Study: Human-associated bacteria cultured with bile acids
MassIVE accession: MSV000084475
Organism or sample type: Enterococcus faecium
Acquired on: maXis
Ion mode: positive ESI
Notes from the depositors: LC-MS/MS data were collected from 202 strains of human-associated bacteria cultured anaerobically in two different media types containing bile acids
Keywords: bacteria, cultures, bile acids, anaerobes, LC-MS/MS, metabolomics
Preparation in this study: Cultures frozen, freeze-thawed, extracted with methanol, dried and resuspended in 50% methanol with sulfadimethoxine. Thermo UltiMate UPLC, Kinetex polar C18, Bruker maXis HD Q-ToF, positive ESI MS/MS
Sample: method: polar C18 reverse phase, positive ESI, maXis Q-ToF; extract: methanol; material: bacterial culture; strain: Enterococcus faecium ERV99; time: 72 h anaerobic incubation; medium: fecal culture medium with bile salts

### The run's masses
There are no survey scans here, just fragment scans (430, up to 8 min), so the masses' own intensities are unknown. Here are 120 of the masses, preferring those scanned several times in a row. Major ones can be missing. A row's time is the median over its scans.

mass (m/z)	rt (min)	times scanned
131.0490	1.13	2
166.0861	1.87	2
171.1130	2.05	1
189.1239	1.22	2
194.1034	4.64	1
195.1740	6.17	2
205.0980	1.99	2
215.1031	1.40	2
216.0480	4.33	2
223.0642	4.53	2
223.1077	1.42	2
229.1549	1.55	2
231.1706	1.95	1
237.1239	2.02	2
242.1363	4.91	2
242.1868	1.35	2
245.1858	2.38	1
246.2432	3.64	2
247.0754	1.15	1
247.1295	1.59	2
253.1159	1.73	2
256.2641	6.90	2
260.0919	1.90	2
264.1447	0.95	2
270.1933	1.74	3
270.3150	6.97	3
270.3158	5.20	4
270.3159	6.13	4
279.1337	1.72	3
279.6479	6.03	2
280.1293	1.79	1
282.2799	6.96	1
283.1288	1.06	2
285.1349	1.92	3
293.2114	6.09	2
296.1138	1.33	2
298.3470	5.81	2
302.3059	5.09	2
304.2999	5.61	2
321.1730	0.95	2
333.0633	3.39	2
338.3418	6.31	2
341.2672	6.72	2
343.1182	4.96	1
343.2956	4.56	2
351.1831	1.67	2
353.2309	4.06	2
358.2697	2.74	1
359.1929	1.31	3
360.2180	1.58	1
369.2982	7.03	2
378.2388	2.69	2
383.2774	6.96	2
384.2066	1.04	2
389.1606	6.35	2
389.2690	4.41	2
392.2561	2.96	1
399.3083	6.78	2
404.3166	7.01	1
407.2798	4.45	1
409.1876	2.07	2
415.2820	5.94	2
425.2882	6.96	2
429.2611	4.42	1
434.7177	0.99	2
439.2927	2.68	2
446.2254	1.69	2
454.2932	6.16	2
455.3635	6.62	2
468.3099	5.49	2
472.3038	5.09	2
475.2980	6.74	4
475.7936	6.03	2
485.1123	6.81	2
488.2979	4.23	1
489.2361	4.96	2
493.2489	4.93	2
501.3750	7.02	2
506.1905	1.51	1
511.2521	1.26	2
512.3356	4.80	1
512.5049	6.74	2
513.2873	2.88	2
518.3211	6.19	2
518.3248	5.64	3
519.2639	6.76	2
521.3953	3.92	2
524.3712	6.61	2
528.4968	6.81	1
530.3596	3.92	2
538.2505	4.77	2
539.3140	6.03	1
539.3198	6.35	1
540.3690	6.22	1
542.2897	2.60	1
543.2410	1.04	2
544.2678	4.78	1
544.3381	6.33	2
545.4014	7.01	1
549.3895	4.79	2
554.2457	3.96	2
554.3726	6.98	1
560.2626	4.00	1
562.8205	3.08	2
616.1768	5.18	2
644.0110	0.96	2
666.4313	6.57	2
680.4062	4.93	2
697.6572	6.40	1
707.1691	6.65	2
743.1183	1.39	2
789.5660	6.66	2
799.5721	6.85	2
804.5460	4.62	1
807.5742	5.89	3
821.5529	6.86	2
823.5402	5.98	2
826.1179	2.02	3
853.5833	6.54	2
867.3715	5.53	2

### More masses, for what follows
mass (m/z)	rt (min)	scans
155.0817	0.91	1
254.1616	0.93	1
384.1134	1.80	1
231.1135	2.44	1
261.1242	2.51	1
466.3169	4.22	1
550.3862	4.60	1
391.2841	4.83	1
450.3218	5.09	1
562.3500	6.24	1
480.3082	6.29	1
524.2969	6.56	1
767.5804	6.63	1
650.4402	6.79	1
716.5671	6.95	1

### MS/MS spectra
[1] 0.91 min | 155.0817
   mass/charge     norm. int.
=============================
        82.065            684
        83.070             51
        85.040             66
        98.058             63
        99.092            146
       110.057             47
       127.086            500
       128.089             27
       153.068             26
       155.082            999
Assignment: [M+H]+ of C7H10N2O2; probably Cyclo-prolylglycine, O=C1NCC(=O)N2CCCC12 or a near isomer. Confidence 0.80. Likely class: Carboxylic acids and derivatives.
Fragment ions: 82.065: C5H8N+ (C2H3NO2 lost) | 85.040: C3H5N2O+ (C4H6O lost) | 99.092: C5H11N2+ (C2O2 lost) | 127.086: C6H11N2O+ (CO lost) | 155.082: C7H11N2O2+ precursor

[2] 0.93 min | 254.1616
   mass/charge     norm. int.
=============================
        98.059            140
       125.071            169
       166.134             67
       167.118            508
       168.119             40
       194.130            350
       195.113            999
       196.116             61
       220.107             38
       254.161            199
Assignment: [M+H]+ of C11H19N5O2; a weak lead is Verpacamide A, NC(N)=NCCCC1NC(=O)C2CCCN2C1=O or something close to it. Confidence 0.58. Likely class: Carboxylic acids and derivatives.
Fragment ions: 98.059: C5H8NO+ | 125.071: C6H9N2O+ | 166.134: C9H16N3+ (C2H4N2O2 lost) | 167.118: C9H15N2O+ (C2H5N3O lost) | 194.130: C10H16N3O+ (CH4N2O lost) | 195.113: C10H15N2O2+ (CH5N3 lost) | 254.161: C11H20N5O2+ precursor

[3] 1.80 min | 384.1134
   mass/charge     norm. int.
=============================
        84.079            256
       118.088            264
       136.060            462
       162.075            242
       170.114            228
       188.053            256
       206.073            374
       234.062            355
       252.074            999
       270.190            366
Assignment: [M+H]+ of C14H17N5O8; best candidate, uncertain: S-N6-succinyladenosine, O=C(O)CC(Nc1ncnc2c1ncn2C1OC(CO)C(O)C1O)C(=O)O.

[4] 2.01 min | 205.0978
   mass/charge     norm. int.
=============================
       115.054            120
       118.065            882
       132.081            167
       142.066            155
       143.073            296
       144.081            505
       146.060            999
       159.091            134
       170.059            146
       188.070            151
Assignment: Putatively Tryptophan (C11H12N2O2, [M+H]+): c1(CC(N)C(=O)O)c[nH]c2ccccc12.
Fragment ions: 115.054: C9H7+ (C2H6N2O2 lost) | 118.065: C8H8N+ from *c1c[nH]c2ccccc12 | 132.081: C9H10N+ from *Cc1c[nH]c2ccccc12 | 142.066: C10H8N+ (CH5NO2 lost) | 143.073: C10H9N+• | 144.081: C10H10N+ (CH3NO2 lost) | 146.060: C9H8NO+ (C2H5NO lost) | 159.091: C10H11N2+ tryptophan immonium | 170.059: C11H8NO+ (H2O + NH3 lost) | 188.070: C11H10NO2+ (NH3 lost)

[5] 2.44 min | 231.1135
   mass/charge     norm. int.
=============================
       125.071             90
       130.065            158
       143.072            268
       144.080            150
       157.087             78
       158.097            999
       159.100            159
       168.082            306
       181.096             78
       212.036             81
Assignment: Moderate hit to Tetrahydroharman-3-carboxylic acid, CC1NC(C(=O)O)Cc2c1[nH]c1ccccc21; C13H14N2O2 as [M+H]+. The formula is firmer than the structure.
Fragment ions: 130.065: C9H8N+ | 143.072: C10H9N+• | 144.080: C10H10N+ (C3H5NO2 lost) | 158.097: C11H12N+ (C2H3NO2 lost) | 168.082: C12H10N+ (CH5NO2 lost)

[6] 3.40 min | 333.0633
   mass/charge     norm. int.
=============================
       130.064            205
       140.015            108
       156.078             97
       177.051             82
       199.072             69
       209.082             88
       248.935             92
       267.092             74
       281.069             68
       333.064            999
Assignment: [M+Na]+ of C12H14N4O4S; probably Sulfadimethoxine, COc1cc(NS(=O)(=O)c2ccc(N)cc2)nc(OC)n1 or a near isomer. This ion alone may not settle the call. Confidence 0.76.
Fragment ions: 130.064: C9H8N+ | 140.015: C4H4N4S+• | 156.078: C9H11NNa+ | 177.051: C8H10NaO3+ | 281.069: C11H13N4O3S+ (CHNaO lost) | 333.064: C12H14N4NaO4S+ precursor

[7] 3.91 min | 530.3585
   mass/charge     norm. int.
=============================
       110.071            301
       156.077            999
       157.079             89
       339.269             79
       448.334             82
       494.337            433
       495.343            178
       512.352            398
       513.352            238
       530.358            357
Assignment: C30H47N3O5, seen as [M+H]+. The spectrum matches His-DCA, CC(CCC(=O)NC(Cc1c[nH]cn1)C(=O)O)C1CCC2C3CCC4CC(O)CCC4(C)C3CC(O)C12C (MSI level 2). The isomer His-CDCA (CC(CCC(=O)NC(Cc1c[nH]cn1)C(=O)O)C1CCC2C3C(O)CC4CC(O)CCC4(C)C3CCC12C) fits about as well.
Fragment ions: 110.071: C5H8N3+ | 156.077: C6H10N3O2+ | 339.269: C24H35O+ | 448.334: C29H42N3O+ | 494.337: C30H44N3O3+ (2 H2O lost) | 530.358: C30H48N3O5+ precursor

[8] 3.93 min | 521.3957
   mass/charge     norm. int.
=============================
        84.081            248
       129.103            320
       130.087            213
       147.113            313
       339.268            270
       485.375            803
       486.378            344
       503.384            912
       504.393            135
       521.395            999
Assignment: [M+H]+ of C30H52N2O5: Lys-DCA, CC(CCC(=O)NC(CCCCN)C(=O)O)C1CCC2C3CCC4CC(O)CCC4(C)C3CC(O)C12C, or an isomer much like it. Confidence 0.92. Likely class: Steroids and steroid derivatives.
Fragment ions: 84.081: C5H10N+ | 147.113: C6H15N2O2+ | 485.375: C30H49N2O3+ (2 H2O lost) | 503.384: C30H51N2O4+ (H2O lost) | 504.393: C30H52N2O4+• | 521.395: C30H53N2O5+ precursor
Chance of each structure for C30H52N2O5 [M+H]+: Lys-DCA, CC(CCC(=O)NC(CCCCN)C(=O)O)C1CCC2C3CCC4CC(O)CCC4(C)C3CC(O)C12C (0.14) | CC(CCC(=O)NCCCCC(N)C(=O)O)C1CCC2C3CCC4CC(O)CCC4(C)C3CC(O)C12C (0.03) | not listed (0.83)

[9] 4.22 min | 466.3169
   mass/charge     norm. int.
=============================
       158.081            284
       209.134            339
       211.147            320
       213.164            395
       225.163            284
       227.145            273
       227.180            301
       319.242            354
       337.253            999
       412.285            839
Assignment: C26H43NO6, [M+H]+: glycocholic acid or an isomer (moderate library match). CC(CCC(=O)NCC(=O)O)C1CCC2C3C(O)CC4CC(O)CCC4(C)C3CC(O)C12C.
Fragment ions: 158.081: C7H12NO3+ | 211.147: C16H19+ | 213.164: C16H21+ | 225.163: C17H21+ | 227.180: C17H23+ | 319.242: C24H31+ | 337.253: C24H33O+ | 412.285: C26H38NO3+ (3 H2O lost)

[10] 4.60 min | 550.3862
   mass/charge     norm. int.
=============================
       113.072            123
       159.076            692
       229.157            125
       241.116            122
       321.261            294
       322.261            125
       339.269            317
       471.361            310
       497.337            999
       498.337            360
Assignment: [M+H]+ of C30H51N3O6: Citrulline-DCA, CC(CCC(=O)NC(CCCNC(N)=O)C(=O)O)C1CCC2C3CCC4CC(O)CCC4(C)C3CC(O)C12C, or an isomer much like it. Confidence 0.92. Likely class: Steroids and steroid derivatives.
Fragment ions: 113.072: C5H9N2O+ | 159.076: C6H11N2O3+ | 322.261: C19H34N2O2+• | 339.269: C24H35O+ | 497.337: C30H45N2O4+ (2 H2O + NH3 lost)
Chance of each structure for C30H51N3O6 [M+H]+: Citrulline-DCA, CC(CCC(=O)NC(CCCNC(N)=O)C(=O)O)C1CCC2C3CCC4CC(O)CCC4(C)C3CC(O)C12C (0.22) | Citrulline-UDCA, CC(CCC(=O)NC(CCCNC(N)=O)C(=O)O)C1CCC2C3C(O)CC4CC(O)CCC4(C)C3CCC12C (0.04) | not listed (0.74)

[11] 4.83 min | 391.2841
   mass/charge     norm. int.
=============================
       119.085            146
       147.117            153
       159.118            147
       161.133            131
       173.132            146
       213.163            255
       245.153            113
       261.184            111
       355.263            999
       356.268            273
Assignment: C24H40O5, seen as [M+H-H2O]+. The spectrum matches cholic acid, CC(CCC(=O)O)C1CCC2C3C(O)CC4CC(O)CCC4(C)C3CC(O)C12C (MSI level 2).
Fragment ions: 119.085: C9H11+ | 147.117: C11H15+ | 161.133: C12H17+ | 173.132: C13H17+ | 213.163: C16H21+ | 245.153: C16H21O2+ | 261.184: C17H25O2+ | 355.263: C24H35O2+ (2 H2O lost)

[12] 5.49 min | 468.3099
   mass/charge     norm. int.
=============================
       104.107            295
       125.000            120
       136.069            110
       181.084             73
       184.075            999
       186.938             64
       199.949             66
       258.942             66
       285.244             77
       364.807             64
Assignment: [M+H]+ of LPC 14:0, C22H46NO7P (rule-based lipid annotation).
Fragment ions: 104.107: C5H14NO+ | 125.000: C2H6O4P+ | 184.075: C12H10NO+

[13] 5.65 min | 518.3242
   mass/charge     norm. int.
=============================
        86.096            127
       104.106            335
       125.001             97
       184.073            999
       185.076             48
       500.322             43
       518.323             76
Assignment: lysophosphatidylcholine; LPC 18:3; C26H48NO7P; [M+H]+. The chain is known only by its carbons and double bonds.
Fragment ions: 86.096: C5H12N+ | 104.106: C5H14NO+ | 184.073: C5H15NO4P+ | 518.323: C26H49NO7P+ precursor

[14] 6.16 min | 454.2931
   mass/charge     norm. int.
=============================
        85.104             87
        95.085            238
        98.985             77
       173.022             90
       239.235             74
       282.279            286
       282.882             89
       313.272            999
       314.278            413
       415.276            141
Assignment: lysophosphatidylethanolamine; LPE 16:0; C21H44NO7P; [M+H]+.
Fragment ions: 95.085: C7H11+ | 98.985: H4O4P+ | 282.279: C18H36NO+ | 313.272: C19H37O3+

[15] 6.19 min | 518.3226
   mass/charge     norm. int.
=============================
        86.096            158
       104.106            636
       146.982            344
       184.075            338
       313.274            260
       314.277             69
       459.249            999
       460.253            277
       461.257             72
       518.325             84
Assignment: [M+Na]+ of C24H50NO7P. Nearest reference: LPC 16:0; the fit is partial. The spectrum gives chain length, not branching or attachment site. (lysophosphatidylcholine).
Fragment ions: 86.096: C5H12N+ | 104.106: C5H14NO+ | 146.982: C2H5NaO4P+ | 184.075: C12H10NO+ | 313.274: C19H37O3+ | 459.249: C21H41NaO7P+ (C3H9N lost) | 518.325: C24H50NNaO7P+ precursor

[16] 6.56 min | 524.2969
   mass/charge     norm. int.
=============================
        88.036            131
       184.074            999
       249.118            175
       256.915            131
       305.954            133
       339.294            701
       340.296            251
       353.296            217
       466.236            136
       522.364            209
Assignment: Tentatively the lipid LPS 18:1 (C24H46NO9P, [M+H]+).

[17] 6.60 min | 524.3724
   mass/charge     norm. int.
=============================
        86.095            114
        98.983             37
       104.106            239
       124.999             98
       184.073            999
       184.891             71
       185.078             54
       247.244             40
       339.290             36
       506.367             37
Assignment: lysophosphatidylcholine; LPC 18:0; C26H54NO7P; [M+H]+. Branching and the place of the chain on the backbone are not determined.
Fragment ions: 104.106: C5H14NO+ | 124.999: C2H6O4P+ | 184.073: C5H15NO4P+

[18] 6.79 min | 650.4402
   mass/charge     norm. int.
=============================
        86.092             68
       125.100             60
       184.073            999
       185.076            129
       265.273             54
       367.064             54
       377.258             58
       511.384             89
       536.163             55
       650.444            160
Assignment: Likely the lipid PC 25:1;O (C33H64NO9P, [M+H]+). Confidence 0.76.
Fragment ions: 184.073: C5H15NO4P+ | 650.444: C33H65NO9P+ precursor

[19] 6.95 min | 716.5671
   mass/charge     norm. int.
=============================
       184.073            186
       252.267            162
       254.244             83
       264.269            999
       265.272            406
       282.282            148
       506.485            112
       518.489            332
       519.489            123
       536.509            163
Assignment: Likely the lipid HexCer 34:1;O3 (C40H77NO9, [M+H]+). A better scan would help confirm this. Confidence 0.71.
Fragment ions: 264.269: C18H34N+ | 506.485: C37H62+• | 519.489: C38H63+

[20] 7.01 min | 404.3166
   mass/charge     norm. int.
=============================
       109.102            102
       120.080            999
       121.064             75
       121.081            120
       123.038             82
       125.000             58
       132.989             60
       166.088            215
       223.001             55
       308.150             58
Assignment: [M+H]+ of C25H41NO3; probably Phe-C16:0, CCCCCCCCCCCCCCCC(=O)NC(Cc1ccccc1)C(=O)O or a near isomer. Confidence 0.76. Likely class: Carboxylic acids and derivatives.
Fragment ions: 120.080: C8H10N+ | 121.064: C8H9O+
Chance of each structure for C25H41NO3 [M+H]+: Phe-C16:0, CCCCCCCCCCCCCCCC(=O)NC(Cc1ccccc1)C(=O)O (0.45) | PABA-C18:0, CCCCCCCCCCCCCCCCCC(=O)Nc1ccc(C(=O)O)cc1 (0.04) | not listed (0.51)

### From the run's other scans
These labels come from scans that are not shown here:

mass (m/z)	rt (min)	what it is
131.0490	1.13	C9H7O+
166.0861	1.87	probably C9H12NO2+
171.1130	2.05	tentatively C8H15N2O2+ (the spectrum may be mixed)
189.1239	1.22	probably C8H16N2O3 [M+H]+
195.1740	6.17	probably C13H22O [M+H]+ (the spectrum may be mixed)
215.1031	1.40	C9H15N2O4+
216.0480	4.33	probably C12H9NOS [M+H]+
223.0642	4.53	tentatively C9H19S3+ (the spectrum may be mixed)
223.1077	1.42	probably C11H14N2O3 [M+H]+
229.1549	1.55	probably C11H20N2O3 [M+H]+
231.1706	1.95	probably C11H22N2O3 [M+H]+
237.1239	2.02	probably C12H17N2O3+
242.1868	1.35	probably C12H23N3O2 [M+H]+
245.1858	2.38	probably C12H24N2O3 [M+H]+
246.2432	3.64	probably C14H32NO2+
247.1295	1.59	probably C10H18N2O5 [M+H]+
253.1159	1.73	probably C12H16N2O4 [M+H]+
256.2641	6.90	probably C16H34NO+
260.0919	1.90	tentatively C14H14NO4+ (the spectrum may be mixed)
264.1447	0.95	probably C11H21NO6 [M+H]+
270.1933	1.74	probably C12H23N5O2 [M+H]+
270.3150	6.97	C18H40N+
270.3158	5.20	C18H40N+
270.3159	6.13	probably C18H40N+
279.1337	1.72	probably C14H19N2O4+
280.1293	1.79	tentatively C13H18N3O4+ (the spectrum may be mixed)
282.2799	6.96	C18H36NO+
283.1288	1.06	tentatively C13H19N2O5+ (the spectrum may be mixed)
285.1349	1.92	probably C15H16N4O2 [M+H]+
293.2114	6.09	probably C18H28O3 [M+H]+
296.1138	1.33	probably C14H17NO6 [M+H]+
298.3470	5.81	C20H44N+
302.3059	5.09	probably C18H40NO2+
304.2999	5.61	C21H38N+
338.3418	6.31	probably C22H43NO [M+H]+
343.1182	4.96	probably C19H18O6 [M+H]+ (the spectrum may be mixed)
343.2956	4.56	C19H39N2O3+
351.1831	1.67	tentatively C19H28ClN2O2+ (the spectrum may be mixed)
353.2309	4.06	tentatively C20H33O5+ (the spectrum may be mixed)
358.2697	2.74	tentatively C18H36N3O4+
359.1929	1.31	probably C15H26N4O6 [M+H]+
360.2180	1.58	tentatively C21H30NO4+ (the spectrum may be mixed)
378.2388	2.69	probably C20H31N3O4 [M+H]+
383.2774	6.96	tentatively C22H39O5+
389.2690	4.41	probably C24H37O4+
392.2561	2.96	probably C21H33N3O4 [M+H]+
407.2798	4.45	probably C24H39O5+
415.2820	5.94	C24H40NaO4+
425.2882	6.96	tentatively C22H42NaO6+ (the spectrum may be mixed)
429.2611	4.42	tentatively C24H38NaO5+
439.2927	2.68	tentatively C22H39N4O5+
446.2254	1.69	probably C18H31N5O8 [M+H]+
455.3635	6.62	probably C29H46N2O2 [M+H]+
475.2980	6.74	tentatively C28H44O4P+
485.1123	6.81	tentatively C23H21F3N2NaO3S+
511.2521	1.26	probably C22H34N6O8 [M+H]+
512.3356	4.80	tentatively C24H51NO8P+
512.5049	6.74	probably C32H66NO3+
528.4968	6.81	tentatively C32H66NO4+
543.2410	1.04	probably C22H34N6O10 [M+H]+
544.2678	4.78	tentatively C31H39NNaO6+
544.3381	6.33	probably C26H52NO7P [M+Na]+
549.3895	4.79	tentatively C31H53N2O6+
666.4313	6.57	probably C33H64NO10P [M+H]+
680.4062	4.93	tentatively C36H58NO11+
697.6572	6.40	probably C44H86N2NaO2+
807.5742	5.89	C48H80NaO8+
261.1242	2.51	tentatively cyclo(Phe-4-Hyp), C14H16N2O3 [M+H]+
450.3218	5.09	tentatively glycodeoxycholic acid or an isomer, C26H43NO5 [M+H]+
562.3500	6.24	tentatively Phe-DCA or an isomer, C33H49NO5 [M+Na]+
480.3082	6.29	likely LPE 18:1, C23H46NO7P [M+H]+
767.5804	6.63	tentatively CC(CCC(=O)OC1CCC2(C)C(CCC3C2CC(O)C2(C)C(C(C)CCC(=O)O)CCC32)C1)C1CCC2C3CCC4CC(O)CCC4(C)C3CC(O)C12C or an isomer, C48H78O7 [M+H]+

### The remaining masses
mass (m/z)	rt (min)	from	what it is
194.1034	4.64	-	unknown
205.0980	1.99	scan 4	putatively Tryptophan, C11H12N2O2 [M+H]+
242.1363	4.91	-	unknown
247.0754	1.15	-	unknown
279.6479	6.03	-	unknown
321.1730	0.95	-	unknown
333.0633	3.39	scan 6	likely Sulfadimethoxine or an isomer, C12H14N4O4S [M+Na]+, often an added standard
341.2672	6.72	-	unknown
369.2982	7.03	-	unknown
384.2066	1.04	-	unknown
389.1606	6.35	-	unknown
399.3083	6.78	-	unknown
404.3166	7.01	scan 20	likely Phe-C16:0 or an isomer, C25H41NO3 [M+H]+
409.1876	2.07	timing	probably [2M+H]+ of the molecule that gives 205.0980 (putatively Tryptophan)
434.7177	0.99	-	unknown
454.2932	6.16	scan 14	LPE 16:0, C21H44NO7P [M+H]+
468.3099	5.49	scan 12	LPC 14:0, C22H46NO7P [M+H]+
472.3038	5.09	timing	probably [M+Na]+ of the molecule that gives 450.3218 (tentatively glycodeoxycholic acid or an isomer)
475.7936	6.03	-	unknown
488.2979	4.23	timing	probably [M+Na]+ of the molecule that gives 466.3169 (tentatively glycocholic acid or an isomer)
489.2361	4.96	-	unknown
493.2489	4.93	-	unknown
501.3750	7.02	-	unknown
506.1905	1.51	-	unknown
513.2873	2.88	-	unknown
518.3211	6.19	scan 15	tentatively LPC 16:0 or an isomer, C24H50NO7P [M+Na]+
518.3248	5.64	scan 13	LPC 18:3, C26H48NO7P [M+H]+
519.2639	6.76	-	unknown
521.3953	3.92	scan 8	Lys-DCA or an isomer, C30H52N2O5 [M+H]+
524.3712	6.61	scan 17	LPC 18:0, C26H54NO7P [M+H]+
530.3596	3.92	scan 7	putatively His-DCA or an isomer, C30H47N3O5 [M+H]+
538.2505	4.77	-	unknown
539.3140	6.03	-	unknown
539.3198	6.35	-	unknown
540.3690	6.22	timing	probably [M+H]+ of the molecule that gives 562.3500 (tentatively Phe-DCA or an isomer)
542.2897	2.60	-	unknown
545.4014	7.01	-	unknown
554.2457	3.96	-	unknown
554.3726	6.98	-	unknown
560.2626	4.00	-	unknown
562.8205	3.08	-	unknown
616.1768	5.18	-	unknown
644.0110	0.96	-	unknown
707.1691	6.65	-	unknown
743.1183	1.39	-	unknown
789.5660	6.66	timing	probably [M+Na]+ of the molecule that gives 767.5804 (C48H78O7)
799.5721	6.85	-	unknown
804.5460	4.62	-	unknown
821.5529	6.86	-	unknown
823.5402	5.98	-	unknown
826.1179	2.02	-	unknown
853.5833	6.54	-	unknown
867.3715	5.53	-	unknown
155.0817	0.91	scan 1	likely Cyclo-prolylglycine or an isomer, C7H10N2O2 [M+H]+
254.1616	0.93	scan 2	tentatively Verpacamide A or an isomer, C11H19N5O2 [M+H]+
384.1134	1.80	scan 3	tentatively S-N6-succinyladenosine, C14H17N5O8 [M+H]+
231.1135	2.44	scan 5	tentatively Tetrahydroharman-3-carboxylic acid or an isomer, C13H14N2O2 [M+H]+
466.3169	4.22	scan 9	tentatively glycocholic acid or an isomer, C26H43NO6 [M+H]+
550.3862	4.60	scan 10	Citrulline-DCA or an isomer, C30H51N3O6 [M+H]+
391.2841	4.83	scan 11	putatively cholic acid, C24H40O5 [M+H-H2O]+
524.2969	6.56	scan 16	tentatively LPS 18:1, C24H46NO9P [M+H]+
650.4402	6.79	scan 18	likely PC 25:1;O, C33H64NO9P [M+H]+
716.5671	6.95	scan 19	likely HexCer 34:1;O3, C40H77NO9 [M+H]+

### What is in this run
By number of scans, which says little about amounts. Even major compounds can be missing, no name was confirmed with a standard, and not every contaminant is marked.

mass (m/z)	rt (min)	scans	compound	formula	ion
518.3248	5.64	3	LPC 18:3	C26H48NO7P	[M+H]+
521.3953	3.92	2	Lys-DCA or an isomer	C30H52N2O5	[M+H]+
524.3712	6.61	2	LPC 18:0	C26H54NO7P	[M+H]+
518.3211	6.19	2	tentatively LPC 16:0 or an isomer	C24H50NO7P	[M+Na]+
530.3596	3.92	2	putatively His-DCA or an isomer	C30H47N3O5	[M+H]+
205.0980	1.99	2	putatively Tryptophan	C11H12N2O2	[M+H]+
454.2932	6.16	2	LPE 16:0	C21H44NO7P	[M+H]+
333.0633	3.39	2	likely Sulfadimethoxine or an isomer, often an added standard	C12H14N4O4S	[M+Na]+
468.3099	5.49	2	LPC 14:0	C22H46NO7P	[M+H]+
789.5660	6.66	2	tentatively CC(CCC(=O)OC1CCC2(C)C(CCC3C2CC(O)C2(C)C(C(C)CCC(=O)O)CCC32)C1)C1CCC2C3CCC4CC(O)CCC4(C)C3CC(O)C12C or an isomer	C48H78O7	probably [M+Na]+
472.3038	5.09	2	tentatively glycodeoxycholic acid or an isomer	C26H43NO5	probably [M+Na]+
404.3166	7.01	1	likely Phe-C16:0 or an isomer	C25H41NO3	[M+H]+
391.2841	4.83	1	putatively cholic acid	C24H40O5	[M+H-H2O]+
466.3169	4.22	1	tentatively glycocholic acid or an isomer	C26H43NO6	[M+H]+
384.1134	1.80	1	tentatively S-N6-succinyladenosine	C14H17N5O8	[M+H]+
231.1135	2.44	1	tentatively Tetrahydroharman-3-carboxylic acid or an isomer	C13H14N2O2	[M+H]+
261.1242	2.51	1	tentatively cyclo(Phe-4-Hyp)	C14H16N2O3	[M+H]+
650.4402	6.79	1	likely PC 25:1;O	C33H64NO9P	[M+H]+
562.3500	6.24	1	tentatively Phe-DCA or an isomer	C33H49NO5	[M+Na]+
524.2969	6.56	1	tentatively LPS 18:1	C24H46NO9P	[M+H]+
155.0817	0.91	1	likely Cyclo-prolylglycine or an isomer	C7H10N2O2	[M+H]+
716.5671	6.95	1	likely HexCer 34:1;O3	C40H77NO9	[M+H]+
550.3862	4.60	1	Citrulline-DCA or an isomer	C30H51N3O6	[M+H]+
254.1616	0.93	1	tentatively Verpacamide A or an isomer	C11H19N5O2	[M+H]+
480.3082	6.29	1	likely LPE 18:1	C23H46NO7P	[M+H]+